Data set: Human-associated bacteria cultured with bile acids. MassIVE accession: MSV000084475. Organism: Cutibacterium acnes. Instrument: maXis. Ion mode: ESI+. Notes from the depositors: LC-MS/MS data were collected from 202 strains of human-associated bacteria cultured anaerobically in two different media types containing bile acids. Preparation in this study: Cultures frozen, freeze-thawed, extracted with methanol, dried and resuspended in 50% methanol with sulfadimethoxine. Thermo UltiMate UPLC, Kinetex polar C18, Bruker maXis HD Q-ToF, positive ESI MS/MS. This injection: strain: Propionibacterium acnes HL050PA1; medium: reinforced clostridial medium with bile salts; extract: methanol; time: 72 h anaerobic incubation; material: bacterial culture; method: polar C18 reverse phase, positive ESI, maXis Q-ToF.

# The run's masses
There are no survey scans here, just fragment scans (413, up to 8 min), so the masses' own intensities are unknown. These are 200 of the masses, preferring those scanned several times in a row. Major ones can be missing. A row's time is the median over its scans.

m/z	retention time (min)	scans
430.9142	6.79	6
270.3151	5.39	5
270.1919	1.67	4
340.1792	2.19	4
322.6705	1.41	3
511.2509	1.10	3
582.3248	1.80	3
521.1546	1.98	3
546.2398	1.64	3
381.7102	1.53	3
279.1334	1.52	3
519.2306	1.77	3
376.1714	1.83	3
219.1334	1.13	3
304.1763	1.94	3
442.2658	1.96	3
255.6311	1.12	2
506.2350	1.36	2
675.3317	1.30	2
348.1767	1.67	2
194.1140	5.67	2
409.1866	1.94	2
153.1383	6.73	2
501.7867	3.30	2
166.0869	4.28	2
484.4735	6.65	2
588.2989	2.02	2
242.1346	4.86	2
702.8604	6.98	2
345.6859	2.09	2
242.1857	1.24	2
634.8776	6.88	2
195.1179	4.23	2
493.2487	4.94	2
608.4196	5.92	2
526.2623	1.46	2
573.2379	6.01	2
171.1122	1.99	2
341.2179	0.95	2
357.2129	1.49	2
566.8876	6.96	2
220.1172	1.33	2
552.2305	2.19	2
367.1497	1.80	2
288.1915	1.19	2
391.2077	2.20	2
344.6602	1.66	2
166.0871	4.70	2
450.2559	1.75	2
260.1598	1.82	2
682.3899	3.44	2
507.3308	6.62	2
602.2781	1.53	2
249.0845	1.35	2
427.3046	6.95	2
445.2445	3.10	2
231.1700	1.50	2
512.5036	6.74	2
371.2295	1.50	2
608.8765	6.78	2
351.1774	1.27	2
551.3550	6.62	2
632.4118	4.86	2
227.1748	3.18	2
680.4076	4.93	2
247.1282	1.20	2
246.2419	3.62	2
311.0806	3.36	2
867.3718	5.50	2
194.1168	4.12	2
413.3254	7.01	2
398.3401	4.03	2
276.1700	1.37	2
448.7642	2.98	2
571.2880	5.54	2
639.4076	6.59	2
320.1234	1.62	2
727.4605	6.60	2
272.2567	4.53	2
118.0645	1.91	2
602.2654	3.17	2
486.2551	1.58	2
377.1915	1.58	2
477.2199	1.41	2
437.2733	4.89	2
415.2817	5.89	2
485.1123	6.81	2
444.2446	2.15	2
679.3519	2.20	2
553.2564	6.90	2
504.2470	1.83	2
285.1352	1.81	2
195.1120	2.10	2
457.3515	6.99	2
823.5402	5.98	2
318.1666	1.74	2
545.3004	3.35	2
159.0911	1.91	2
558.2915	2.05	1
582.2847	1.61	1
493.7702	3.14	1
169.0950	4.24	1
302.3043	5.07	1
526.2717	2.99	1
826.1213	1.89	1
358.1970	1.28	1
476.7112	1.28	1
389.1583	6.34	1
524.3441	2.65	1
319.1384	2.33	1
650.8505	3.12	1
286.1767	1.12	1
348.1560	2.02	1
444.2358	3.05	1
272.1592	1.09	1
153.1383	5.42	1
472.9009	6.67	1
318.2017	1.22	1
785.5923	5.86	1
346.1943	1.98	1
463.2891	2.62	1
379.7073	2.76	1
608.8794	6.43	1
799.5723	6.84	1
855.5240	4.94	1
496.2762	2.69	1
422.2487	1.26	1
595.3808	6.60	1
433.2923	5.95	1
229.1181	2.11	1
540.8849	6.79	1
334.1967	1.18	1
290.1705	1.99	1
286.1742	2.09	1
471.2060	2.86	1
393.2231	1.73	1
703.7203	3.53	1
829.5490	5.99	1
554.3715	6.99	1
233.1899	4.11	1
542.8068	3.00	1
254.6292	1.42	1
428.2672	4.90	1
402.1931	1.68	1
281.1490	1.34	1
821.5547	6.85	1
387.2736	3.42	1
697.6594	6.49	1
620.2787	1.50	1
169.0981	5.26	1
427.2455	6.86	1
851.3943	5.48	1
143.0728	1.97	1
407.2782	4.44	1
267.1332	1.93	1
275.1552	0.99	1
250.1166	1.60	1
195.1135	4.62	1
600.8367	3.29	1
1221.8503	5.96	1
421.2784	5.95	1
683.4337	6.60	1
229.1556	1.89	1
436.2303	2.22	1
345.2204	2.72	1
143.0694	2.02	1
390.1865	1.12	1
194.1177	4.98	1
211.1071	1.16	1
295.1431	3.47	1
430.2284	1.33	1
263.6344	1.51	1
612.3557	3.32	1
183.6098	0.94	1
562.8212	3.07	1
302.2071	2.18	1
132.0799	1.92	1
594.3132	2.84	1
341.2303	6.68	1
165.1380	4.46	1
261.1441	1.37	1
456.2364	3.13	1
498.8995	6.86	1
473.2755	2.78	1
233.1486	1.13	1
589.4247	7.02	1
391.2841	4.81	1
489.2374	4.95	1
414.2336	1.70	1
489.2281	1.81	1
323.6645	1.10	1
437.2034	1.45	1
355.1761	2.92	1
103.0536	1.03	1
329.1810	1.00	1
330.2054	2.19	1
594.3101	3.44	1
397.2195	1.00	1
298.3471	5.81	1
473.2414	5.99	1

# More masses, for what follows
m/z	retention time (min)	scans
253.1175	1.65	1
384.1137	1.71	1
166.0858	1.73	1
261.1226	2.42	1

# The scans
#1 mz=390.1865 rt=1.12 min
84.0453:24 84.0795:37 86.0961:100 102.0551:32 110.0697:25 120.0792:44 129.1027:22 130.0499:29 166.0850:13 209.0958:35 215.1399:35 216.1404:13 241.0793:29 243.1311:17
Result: [M+H]+ of C16H27N3O8; a weak lead is Glu-Leu-Glu, CC(C)CC(NC(=O)C(N)CCC(=O)O)C(=O)NC(CCC(=O)O)C(=O)O or something close to it. This scan alone may not settle the call. Confidence 0.53.
Peak formulas, by exact mass:
  m/z 84.0453 C4H6NO+
  m/z 86.0961 C5H12N+
  m/z 102.0551 C4H8NO2+
  m/z 129.1027 C6H13N2O+
  m/z 130.0499 C5H8NO3+
  m/z 209.0958 C15H13O+
  m/z 215.1399 C10H19N2O3+

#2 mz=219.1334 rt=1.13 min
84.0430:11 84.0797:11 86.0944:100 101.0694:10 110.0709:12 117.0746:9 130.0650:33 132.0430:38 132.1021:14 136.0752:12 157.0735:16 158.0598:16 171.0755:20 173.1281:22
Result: Ion C9H19N2O4+, likely [M+H]+ of C9H18N2O4; structure open.

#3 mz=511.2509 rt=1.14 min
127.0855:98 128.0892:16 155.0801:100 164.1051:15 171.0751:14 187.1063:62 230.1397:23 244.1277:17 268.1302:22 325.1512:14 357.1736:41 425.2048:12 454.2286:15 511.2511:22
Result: [M+H]+ of C22H34N6O8; a weak lead is CC(NC(=O)C1CCCN1C(=O)CNC(=O)C1CC(O)CN1C(=O)C1CCCN1C(=O)CN)C(=O)O or something close to it. Confidence 0.68.
Peak formulas, by exact mass:
  m/z 155.0801 C5H9N5O+•
  m/z 171.0751 C5H9N5O2+•
  m/z 268.1302 C12H18N3O4+
  m/z 325.1512 C14H21N4O5+
  m/z 357.1736 C10H25N6O8+
  m/z 454.2286 C20H32N5O7+
  m/z 511.2511 C22H35N6O8+ (precursor)

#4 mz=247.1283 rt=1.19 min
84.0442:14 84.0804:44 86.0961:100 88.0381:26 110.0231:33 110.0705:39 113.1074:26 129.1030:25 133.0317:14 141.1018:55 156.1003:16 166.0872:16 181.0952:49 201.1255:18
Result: [M+H]+ of C10H18N2O5; a weak lead is aspartylleucine, CC(C)CC(NC(=O)C(N)CC(=O)O)C(=O)O or something close to it. Confidence 0.57.
Peak formulas, by exact mass:
  m/z 84.0442 C4H6NO+
  m/z 84.0804 C5H10N+
  m/z 86.0961 C5H12N+
  m/z 110.0231 C5H4NO2+
  m/z 113.1074 C6H13N2+
  m/z 129.1030 C6H13N2O+
  m/z 141.1018 C7H13N2O+

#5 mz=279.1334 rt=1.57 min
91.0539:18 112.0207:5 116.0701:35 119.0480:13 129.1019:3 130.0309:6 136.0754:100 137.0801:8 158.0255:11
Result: [M+H]+ of C14H18N2O4. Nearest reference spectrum tyrosyl-proline, NC(Cc1ccc(O)cc1)C(=O)N1CCCC1C(=O)O; the fit is partial, so an isomer is as likely.
Peak formulas, by exact mass:
  m/z 91.0539 C7H7+
  m/z 116.0701 C5H10NO2+
  m/z 136.0754 C8H10NO+

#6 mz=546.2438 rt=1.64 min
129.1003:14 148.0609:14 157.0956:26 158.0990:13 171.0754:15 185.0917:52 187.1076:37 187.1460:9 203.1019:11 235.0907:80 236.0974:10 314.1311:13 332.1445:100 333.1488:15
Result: Ion C22H36N5O11+, likely [M+H]+ of C22H35N5O11; structure open. Confidence 0.93.
Candidates for C22H35N5O11 [M+H]+, with the chance of each:
  CC(C)C(NC(=O)C(N)CC(=O)O)C(=O)N1CCCC1C(=O)NC(CO)C(=O)NC(CCC(=O)O)C(=O)O (in silico): 22%
  other: 78%
Peak formulas, by exact mass:
  m/z 185.0917 C8H13N2O3+
  m/z 187.1076 C8H15N2O3+
  m/z 203.1019 C8H15N2O4+
  m/z 314.1311 C8H20N5O8+
  m/z 332.1445 C13H22N3O7+

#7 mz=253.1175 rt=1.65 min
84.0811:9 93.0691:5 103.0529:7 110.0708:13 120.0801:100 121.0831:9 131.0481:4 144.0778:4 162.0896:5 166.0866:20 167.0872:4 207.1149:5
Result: [M+H]+ of C12H16N2O4; a weak lead is Ser-phe, NC(CO)C(=O)NC(Cc1ccccc1)C(=O)O or something close to it. Confidence 0.65.
Peak formulas, by exact mass:
  m/z 84.0811 C5H10N+
  m/z 93.0691 C7H9+
  m/z 166.0866 C9H12NO2+

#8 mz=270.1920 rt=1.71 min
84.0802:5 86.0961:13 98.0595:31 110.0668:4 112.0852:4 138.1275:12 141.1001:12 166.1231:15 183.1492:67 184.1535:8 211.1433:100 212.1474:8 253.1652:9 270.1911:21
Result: Ion C12H24N5O2+, likely [M+H]+ of C12H23N5O2; structure open. Confidence 0.97.
Candidates for C12H23N5O2 [M+H]+, with the chance of each:
  cyclo(L-Leu-Arg), CC(C)CC1NC(=O)C(CCCNC(=N)N)NC1=O: 44%
  CCC(C)C1NC(=O)C(CCCNC(=N)N)NC1=O (in silico): 7%
  other: 49%
Peak formulas, by exact mass:
  m/z 84.0802 C5H10N+
  m/z 86.0961 C5H12N+
  m/z 98.0595 C5H8NO+
  m/z 138.1275 C9H16N+
  m/z 166.1231 C10H16NO+
  m/z 183.1492 C10H19N2O+
  m/z 211.1433 C11H19N2O2+
  m/z 253.1652 C12H21N4O2+
  m/z 270.1911 C12H24N5O2+ (precursor)

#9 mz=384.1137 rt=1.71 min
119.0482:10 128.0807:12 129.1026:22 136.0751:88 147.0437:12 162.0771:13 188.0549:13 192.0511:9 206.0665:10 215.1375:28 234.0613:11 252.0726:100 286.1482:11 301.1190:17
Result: [M+H]+ of C14H17N5O8, probably S-N6-succinyladenosine, O=C(O)CC(Nc1ncnc2c1ncn2C1OC(CO)C(O)C1O)C(=O)O. Confidence 0.78. Likely class: Purine nucleosides.
Candidates for C14H17N5O8 [M+H]+, with the chance of each:
  S-N6-succinyladenosine, O=C(O)CC(Nc1ncnc2c1ncn2C1OC(CO)C(O)C1O)C(=O)O: 78%
  other: 22%
Peak formulas, by exact mass:
  m/z 119.0482 C8H7O+
  m/z 129.1026 C6H13N2O+
  m/z 136.0751 C8H10NO+
  m/z 147.0437 C9H7O2+
  m/z 162.0771 C7H8N5+
  m/z 188.0549 C7H10NO5+
  m/z 252.0726 C9H10N5O4+ (*n1cnc2c(NC(CC(=O)O)C(=O)O)ncnc21)

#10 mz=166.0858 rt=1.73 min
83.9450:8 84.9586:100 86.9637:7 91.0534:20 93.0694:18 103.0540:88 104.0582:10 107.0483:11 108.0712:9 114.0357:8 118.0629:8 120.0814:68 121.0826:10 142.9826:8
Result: [M+H]+ of C9H11NO2, probably Phenylalanine, NC(Cc1ccccc1)C(=O)O. Confidence 0.87.
Candidates for C9H11NO2 [M+H]+, with the chance of each:
  Phenylalanine, NC(Cc1ccccc1)C(=O)O: 87%
  other: 13%
Peak formulas, by exact mass:
  m/z 91.0534 C7H7+ benzyl/tropylium
  m/z 93.0694 C7H9+ (*Cc1ccccc1)
  m/z 103.0540 C8H7+
  m/z 107.0483 C7H7O+

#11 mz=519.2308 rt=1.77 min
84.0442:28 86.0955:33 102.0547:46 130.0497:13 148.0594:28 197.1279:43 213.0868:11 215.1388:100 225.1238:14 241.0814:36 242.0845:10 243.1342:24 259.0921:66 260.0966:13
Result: Ion C21H35N4O11+, likely [M+H]+ of C21H34N4O11; structure open. Confidence 0.99. Likely class: Polypeptides.
Candidates for C21H34N4O11 [M+H]+, with the chance of each:
  CC(C)CC(NC(=O)C(N)CCC(=O)O)C(=O)NC(CCC(=O)O)C(=O)NC(CCC(=O)O)C(=O)O (in silico): 15%
  other: 85%
Peak formulas, by exact mass:
  m/z 84.0442 C4H6NO+
  m/z 86.0955 C5H12N+
  m/z 102.0547 C4H8NO2+
  m/z 130.0497 C5H8NO3+
  m/z 197.1279 C10H17N2O2+
  m/z 213.0868 C9H13N2O4+
  m/z 215.1388 C10H19N2O3+
  m/z 225.1238 C11H17N2O3+
  m/z 241.0814 C10H13N2O5+
  m/z 243.1342 C11H19N2O4+
  m/z 259.0921 C10H15N2O6+

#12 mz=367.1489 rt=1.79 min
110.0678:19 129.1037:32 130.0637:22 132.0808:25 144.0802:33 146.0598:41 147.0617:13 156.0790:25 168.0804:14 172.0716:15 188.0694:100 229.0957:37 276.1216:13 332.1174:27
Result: [M+H]+ of C17H22N2O7; probably 1-beta-D-Glucopyranosyl-L-tryptophan, NC(Cc1cn(C2OC(CO)C(O)C(O)C2O)c2ccccc12)C(=O)O or a near isomer. Confidence 0.72.
Candidates for C17H22N2O7 [M+H]+, with the chance of each:
  1-beta-D-Glucopyranosyl-L-tryptophan, NC(Cc1cn(C2OC(CO)C(O)C(O)C2O)c2ccccc12)C(=O)O: 45%
  other: 55%
Peak formulas, by exact mass:
  m/z 132.0808 C9H10N+
  m/z 144.0802 C10H10N+
  m/z 146.0598 C9H8NO+
  m/z 168.0804 C12H10N+
  m/z 188.0694 C11H10NO2+
  m/z 229.0957 C13H13N2O2+
  m/z 276.1216 C15H18NO4+

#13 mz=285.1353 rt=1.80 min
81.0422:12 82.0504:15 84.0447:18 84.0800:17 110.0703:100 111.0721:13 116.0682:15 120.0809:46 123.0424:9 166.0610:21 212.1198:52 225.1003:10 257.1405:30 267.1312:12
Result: [M+H]+ of C15H16N4O2; a weak lead is CYCLO(-HIS-PHE), O=C1NC(Cc2cnc[nH]2)C(=O)NC1Cc1ccccc1 or something close to it. Confidence 0.58.
Peak formulas, by exact mass:
  m/z 84.0447 C4H6NO+
  m/z 84.0800 C5H10N+
  m/z 110.0703 C5H8N3+
  m/z 166.0610 C7H8N3O2+
  m/z 257.1405 C14H17N4O+

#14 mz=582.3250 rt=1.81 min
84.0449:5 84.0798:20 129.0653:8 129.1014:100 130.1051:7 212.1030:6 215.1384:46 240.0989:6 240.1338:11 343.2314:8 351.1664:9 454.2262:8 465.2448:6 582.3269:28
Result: Ion C26H44N7O8+, likely [M+H]+ of C26H43N7O8; structure open. Confidence 0.96.
Peak formulas, by exact mass:
  m/z 84.0449 C4H6NO+
  m/z 84.0798 C5H10N+
  m/z 129.0653 C5H9N2O2+
  m/z 129.1014 C6H13N2O+
  m/z 212.1030 C9H14N3O3+
  m/z 215.1384 C10H19N2O3+
  m/z 240.1338 C11H18N3O3+
  m/z 343.2314 C11H31N6O6+
  m/z 351.1664 C16H23N4O5+
  m/z 465.2448 C21H33N6O6+
  m/z 582.3269 C26H44N7O8+ (precursor)

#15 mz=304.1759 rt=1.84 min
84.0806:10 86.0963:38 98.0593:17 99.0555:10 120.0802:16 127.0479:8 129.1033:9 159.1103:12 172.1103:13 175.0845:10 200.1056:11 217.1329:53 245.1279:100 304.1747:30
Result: [M+H]+ of C15H21N5O2; probably N=C(N)NCCCC1NC(=O)C(Cc2ccccc2)NC1=O or a near isomer. Confidence 0.74.
Peak formulas, by exact mass:
  m/z 84.0806 C5H10N+
  m/z 86.0963 C5H12N+
  m/z 98.0593 C5H8NO+
  m/z 99.0555 C4H7N2O+
  m/z 175.0845 C8H9N5+•
  m/z 200.1056 C11H12N4+•
  m/z 217.1329 C13H17N2O+
  m/z 245.1279 C14H17N2O2+
  m/z 304.1747 C15H22N5O2+ (precursor)

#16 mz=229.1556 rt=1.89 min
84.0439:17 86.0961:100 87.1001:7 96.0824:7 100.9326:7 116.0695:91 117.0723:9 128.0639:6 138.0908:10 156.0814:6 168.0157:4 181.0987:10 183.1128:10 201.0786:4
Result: [M+H]+ of C11H20N2O3; a weak lead is H-Ile-Pro-OH, CCC(C)C(N)C(=O)N1CCCC1C(=O)O or something close to it. This scan alone may not settle the call. Confidence 0.52.
Candidates for C11H20N2O3 [M+H]+, with the chance of each:
  H-Ile-Pro-OH, CCC(C)C(N)C(=O)N1CCCC1C(=O)O: 20%
  Leucylproline, CC(C)CC(N)C(=O)N1CCCC1C(=O)O: 3%
  other: 77%
Peak formulas, by exact mass:
  m/z 84.0439 C4H6NO+
  m/z 86.0961 C5H12N+
  m/z 138.0908 C8H12NO+
  m/z 183.1128 C9H15N2O2+

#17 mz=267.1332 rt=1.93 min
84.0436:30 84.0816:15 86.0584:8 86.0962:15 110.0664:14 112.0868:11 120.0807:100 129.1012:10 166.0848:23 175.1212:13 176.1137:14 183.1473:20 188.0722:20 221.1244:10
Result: [M+H]+ of C13H18N2O4; a weak lead is H-Thr-Phe-OH, CC(O)C(N)C(=O)NC(Cc1ccccc1)C(=O)O or something close to it. Confidence 0.56. Likely class: Carboxylic acids and derivatives.
Peak formulas, by exact mass:
  m/z 84.0436 C4H6NO+
  m/z 84.0816 C5H10N+
  m/z 86.0962 C5H12N+

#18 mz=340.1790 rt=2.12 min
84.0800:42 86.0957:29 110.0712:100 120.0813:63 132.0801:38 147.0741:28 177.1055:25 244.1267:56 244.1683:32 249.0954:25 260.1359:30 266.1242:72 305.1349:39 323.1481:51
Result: [M+H]+ of C18H21N5O2; probably Alogliptin, Cn1c(=O)cc(N2CCCC(N)C2)n(Cc2ccccc2C#N)c1=O or a near isomer. This scan alone may not settle the call. Confidence 0.77.
Candidates for C18H21N5O2 [M+H]+, with the chance of each:
  Alogliptin, Cn1c(=O)cc(N2CCCC(N)C2)n(Cc2ccccc2C#N)c1=O: 40%
  other: 60%
Peak formulas, by exact mass:
  m/z 84.0800 C5H10N+
  m/z 86.0957 C5H12N+
  m/z 110.0712 C5H8N3+
  m/z 132.0801 C9H10N+

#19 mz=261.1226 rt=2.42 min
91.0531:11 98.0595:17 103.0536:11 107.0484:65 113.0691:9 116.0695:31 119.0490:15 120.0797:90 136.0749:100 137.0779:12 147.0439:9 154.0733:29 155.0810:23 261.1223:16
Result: [M+H]+ of C14H16N2O3; probably cyclo(tyrosyl-prolyl), O=C1NC(Cc2ccc(O)cc2)C(=O)N2CCCC12 or a near isomer. Confidence 0.86.
Peak formulas, by exact mass:
  m/z 98.0595 C5H8NO+
  m/z 103.0536 C8H7+
  m/z 107.0484 C7H7O+
  m/z 119.0490 C8H7O+
  m/z 136.0749 C8H10NO+
  m/z 147.0439 C9H7O2+
  m/z 154.0733 C7H10N2O2+•
  m/z 155.0810 C7H11N2O2+
  m/z 261.1223 C14H17N2O3+ (precursor)

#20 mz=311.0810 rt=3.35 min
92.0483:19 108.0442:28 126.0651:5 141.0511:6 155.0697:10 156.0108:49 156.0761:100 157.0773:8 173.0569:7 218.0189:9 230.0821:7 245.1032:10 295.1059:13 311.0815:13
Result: Formula C12H14N4O4S, ion [M+H]+. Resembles Sulfadimethoxine (COc1cc(NS(=O)(=O)c2ccc(N)cc2)nc(OC)n1) but not peak for peak; possibly an isomer. Ambiguous: Sulfadoxine (COc1ncnc(NS(=O)(=O)c2ccc(N)cc2)c1OC) fits too.
Peak formulas, by exact mass:
  m/z 108.0442 C6H6NO+
  m/z 155.0697 C8H11O3+
  m/z 156.0108 C6H6NO2S+
  m/z 156.0761 C6H10N3O2+
  m/z 245.1032 C12H13N4O2+
  m/z 311.0815 C12H15N4O4S+ (precursor)

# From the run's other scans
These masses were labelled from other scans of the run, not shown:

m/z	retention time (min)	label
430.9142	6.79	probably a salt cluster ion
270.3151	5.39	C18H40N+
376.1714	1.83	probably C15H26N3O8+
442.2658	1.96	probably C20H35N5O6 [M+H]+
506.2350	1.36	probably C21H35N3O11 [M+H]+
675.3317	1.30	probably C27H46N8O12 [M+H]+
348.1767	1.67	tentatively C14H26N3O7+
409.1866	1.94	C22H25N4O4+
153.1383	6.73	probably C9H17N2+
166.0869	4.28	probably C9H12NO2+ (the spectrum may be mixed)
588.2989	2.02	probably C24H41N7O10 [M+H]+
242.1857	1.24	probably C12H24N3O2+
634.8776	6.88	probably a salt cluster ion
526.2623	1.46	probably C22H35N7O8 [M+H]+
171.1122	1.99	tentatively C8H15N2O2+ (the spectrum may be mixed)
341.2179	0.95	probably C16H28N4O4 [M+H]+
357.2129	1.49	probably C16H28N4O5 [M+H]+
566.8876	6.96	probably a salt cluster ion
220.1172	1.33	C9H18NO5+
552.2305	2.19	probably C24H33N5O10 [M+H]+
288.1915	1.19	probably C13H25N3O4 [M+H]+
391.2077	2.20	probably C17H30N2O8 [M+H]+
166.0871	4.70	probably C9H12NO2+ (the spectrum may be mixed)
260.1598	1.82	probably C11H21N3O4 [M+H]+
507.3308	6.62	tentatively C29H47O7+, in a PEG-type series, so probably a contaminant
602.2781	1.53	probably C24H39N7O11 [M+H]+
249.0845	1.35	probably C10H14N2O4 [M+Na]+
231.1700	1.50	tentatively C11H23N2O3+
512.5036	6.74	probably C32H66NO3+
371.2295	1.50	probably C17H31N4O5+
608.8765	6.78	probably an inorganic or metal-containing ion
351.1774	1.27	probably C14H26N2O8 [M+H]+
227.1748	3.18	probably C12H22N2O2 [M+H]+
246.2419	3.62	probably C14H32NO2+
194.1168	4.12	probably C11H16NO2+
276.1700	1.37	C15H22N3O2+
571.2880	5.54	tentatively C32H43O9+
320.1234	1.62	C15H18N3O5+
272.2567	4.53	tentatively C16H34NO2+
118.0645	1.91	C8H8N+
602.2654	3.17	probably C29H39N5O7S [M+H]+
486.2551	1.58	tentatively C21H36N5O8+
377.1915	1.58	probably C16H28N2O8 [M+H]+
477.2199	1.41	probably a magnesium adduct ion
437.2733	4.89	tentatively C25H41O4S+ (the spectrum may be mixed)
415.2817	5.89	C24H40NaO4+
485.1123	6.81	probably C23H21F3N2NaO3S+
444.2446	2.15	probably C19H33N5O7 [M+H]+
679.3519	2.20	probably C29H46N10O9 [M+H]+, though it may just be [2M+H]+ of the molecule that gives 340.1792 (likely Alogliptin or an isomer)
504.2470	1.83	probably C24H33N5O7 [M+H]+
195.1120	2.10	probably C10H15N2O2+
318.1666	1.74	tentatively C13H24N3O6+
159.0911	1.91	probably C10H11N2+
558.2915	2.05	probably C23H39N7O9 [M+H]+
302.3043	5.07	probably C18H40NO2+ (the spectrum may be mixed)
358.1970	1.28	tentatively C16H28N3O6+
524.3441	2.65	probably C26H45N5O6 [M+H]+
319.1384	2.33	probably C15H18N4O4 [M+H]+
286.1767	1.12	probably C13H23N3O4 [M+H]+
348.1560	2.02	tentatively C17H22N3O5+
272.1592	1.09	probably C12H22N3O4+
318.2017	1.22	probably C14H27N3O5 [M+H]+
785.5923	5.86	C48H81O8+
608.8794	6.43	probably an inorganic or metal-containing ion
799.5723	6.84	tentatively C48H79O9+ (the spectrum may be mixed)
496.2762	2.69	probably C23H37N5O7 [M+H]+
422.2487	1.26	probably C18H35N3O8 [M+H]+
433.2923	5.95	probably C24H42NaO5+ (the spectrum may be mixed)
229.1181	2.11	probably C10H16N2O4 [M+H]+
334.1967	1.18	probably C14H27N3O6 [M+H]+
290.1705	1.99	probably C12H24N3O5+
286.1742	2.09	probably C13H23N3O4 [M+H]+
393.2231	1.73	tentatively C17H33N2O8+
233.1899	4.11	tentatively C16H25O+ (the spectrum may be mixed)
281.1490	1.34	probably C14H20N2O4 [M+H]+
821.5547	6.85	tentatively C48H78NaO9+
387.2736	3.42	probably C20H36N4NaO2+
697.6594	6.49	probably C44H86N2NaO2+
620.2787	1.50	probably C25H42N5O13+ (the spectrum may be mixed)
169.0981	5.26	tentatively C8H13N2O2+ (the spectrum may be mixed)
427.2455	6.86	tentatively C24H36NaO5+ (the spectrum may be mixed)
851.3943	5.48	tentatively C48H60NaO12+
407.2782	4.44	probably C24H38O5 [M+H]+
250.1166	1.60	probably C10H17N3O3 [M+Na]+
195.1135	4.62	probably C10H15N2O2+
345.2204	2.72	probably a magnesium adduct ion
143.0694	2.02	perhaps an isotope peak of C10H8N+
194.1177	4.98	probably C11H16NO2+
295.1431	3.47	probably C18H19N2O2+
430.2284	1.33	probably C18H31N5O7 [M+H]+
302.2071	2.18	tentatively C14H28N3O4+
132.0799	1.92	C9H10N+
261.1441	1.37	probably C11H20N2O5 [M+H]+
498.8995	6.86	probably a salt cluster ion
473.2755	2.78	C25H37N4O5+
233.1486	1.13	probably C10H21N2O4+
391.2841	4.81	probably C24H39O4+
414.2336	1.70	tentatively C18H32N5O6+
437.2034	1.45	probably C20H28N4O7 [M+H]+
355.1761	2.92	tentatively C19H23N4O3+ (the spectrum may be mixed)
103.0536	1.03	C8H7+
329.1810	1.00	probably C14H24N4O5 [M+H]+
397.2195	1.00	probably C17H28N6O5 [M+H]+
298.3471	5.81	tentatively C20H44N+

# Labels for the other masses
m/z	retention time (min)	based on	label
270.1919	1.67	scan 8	probably C12H23N5O2 [M+H]+
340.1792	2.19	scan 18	likely Alogliptin or an isomer, C18H21N5O2 [M+H]+
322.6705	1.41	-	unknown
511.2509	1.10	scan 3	tentatively CC(NC(=O)C1CCCN1C(=O)CNC(=O)C1CC(O)CN1C(=O)C1CCCN1C(=O)CN)C(=O)O or an isomer, C22H34N6O8 [M+H]+
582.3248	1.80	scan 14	probably C26H43N7O8 [M+H]+
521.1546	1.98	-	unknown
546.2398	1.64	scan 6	probably C22H35N5O11 [M+H]+
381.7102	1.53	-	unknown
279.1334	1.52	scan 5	tentatively tyrosyl-proline or an isomer, C14H18N2O4 [M+H]+
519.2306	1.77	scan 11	probably C21H34N4O11 [M+H]+
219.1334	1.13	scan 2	probably C9H18N2O4 [M+H]+
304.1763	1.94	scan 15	likely N=C(N)NCCCC1NC(=O)C(Cc2ccccc2)NC1=O or an isomer, C15H21N5O2 [M+H]+
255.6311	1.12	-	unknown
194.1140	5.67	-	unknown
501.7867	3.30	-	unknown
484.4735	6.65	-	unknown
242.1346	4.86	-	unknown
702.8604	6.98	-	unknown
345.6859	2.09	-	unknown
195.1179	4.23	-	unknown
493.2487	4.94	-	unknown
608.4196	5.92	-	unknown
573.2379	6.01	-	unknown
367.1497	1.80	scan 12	likely 1-beta-D-Glucopyranosyl-L-tryptophan or an isomer, C17H22N2O7 [M+H]+
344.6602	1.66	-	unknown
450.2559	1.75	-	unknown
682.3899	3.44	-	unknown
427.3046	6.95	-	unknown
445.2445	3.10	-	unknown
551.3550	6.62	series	likely an ethoxylated polymer, in a series 44.026 Da apart in neutral mass
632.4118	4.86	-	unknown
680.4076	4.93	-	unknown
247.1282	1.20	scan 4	tentatively aspartylleucine or an isomer, C10H18N2O5 [M+H]+
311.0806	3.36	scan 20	tentatively Sulfadimethoxine or an isomer, C12H14N4O4S [M+H]+, often an added standard
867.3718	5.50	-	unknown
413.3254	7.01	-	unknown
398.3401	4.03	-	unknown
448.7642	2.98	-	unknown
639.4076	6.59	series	likely an ethoxylated polymer, in a series 44.026 Da apart in neutral mass
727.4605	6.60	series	likely an ethoxylated polymer, in a series 44.026 Da apart in neutral mass
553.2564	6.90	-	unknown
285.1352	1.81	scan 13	tentatively CYCLO(-HIS-PHE) or an isomer, C15H16N4O2 [M+H]+
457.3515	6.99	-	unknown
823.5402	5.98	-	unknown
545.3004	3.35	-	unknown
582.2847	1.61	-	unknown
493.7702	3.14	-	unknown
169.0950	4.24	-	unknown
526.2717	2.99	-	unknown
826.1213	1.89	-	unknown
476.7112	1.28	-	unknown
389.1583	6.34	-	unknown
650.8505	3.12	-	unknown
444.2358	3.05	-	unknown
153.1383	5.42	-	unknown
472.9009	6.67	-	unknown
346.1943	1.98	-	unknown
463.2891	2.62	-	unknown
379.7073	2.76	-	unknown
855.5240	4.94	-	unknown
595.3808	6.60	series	likely an ethoxylated polymer, in a series 44.026 Da apart in neutral mass
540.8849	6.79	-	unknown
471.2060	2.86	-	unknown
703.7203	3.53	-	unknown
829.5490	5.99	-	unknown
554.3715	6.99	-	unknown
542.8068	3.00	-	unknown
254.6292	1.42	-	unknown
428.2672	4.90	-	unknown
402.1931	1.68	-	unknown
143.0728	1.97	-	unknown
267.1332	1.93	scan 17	tentatively H-Thr-Phe-OH or an isomer, C13H18N2O4 [M+H]+
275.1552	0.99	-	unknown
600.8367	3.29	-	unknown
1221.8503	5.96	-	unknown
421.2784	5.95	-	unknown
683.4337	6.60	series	likely an ethoxylated polymer, in a series 44.026 Da apart in neutral mass
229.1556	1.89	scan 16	tentatively H-Ile-Pro-OH or an isomer, C11H20N2O3 [M+H]+
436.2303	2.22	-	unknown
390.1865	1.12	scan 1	tentatively Glu-Leu-Glu or an isomer, C16H27N3O8 [M+H]+
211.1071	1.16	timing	probably [M+H-2H2O]+ of the molecule that gives 247.1282 (tentatively aspartylleucine or an isomer)
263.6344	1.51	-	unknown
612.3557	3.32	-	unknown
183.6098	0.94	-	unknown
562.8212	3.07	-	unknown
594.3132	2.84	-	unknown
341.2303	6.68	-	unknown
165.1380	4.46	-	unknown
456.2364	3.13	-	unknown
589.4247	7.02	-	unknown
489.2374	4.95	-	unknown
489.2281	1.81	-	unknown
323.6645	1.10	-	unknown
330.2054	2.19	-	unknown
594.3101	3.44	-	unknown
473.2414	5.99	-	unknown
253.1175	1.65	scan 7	tentatively Ser-phe or an isomer, C12H16N2O4 [M+H]+
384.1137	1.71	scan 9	likely S-N6-succinyladenosine, C14H17N5O8 [M+H]+
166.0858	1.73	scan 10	likely Phenylalanine, C9H11NO2 [M+H]+
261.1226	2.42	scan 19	likely cyclo(tyrosyl-prolyl) or an isomer, C14H16N2O3 [M+H]+

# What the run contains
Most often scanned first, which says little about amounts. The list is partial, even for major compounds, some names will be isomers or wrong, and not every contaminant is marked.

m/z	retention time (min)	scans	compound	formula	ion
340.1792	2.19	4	likely Alogliptin or an isomer	C18H21N5O2	[M+H]+
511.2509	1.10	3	tentatively CC(NC(=O)C1CCCN1C(=O)CNC(=O)C1CC(O)CN1C(=O)C1CCCN1C(=O)CN)C(=O)O or an isomer	C22H34N6O8	[M+H]+
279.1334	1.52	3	tentatively tyrosyl-proline or an isomer	C14H18N2O4	[M+H]+
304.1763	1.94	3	likely N=C(N)NCCCC1NC(=O)C(Cc2ccccc2)NC1=O or an isomer	C15H21N5O2	[M+H]+
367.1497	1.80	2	likely 1-beta-D-Glucopyranosyl-L-tryptophan or an isomer	C17H22N2O7	[M+H]+
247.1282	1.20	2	tentatively aspartylleucine or an isomer	C10H18N2O5	[M+H]+
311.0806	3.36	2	tentatively Sulfadimethoxine or an isomer, often an added standard	C12H14N4O4S	[M+H]+
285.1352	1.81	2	tentatively CYCLO(-HIS-PHE) or an isomer	C15H16N4O2	[M+H]+
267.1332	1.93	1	tentatively H-Thr-Phe-OH or an isomer	C13H18N2O4	[M+H]+
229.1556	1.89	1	tentatively H-Ile-Pro-OH or an isomer	C11H20N2O3	[M+H]+
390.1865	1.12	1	tentatively Glu-Leu-Glu or an isomer	C16H27N3O8	[M+H]+
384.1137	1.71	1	likely S-N6-succinyladenosine	C14H17N5O8	[M+H]+
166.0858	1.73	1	likely Phenylalanine	C9H11NO2	[M+H]+
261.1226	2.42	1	likely cyclo(tyrosyl-prolyl) or an isomer	C14H16N2O3	[M+H]+
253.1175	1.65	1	tentatively Ser-phe or an isomer	C12H16N2O4	[M+H]+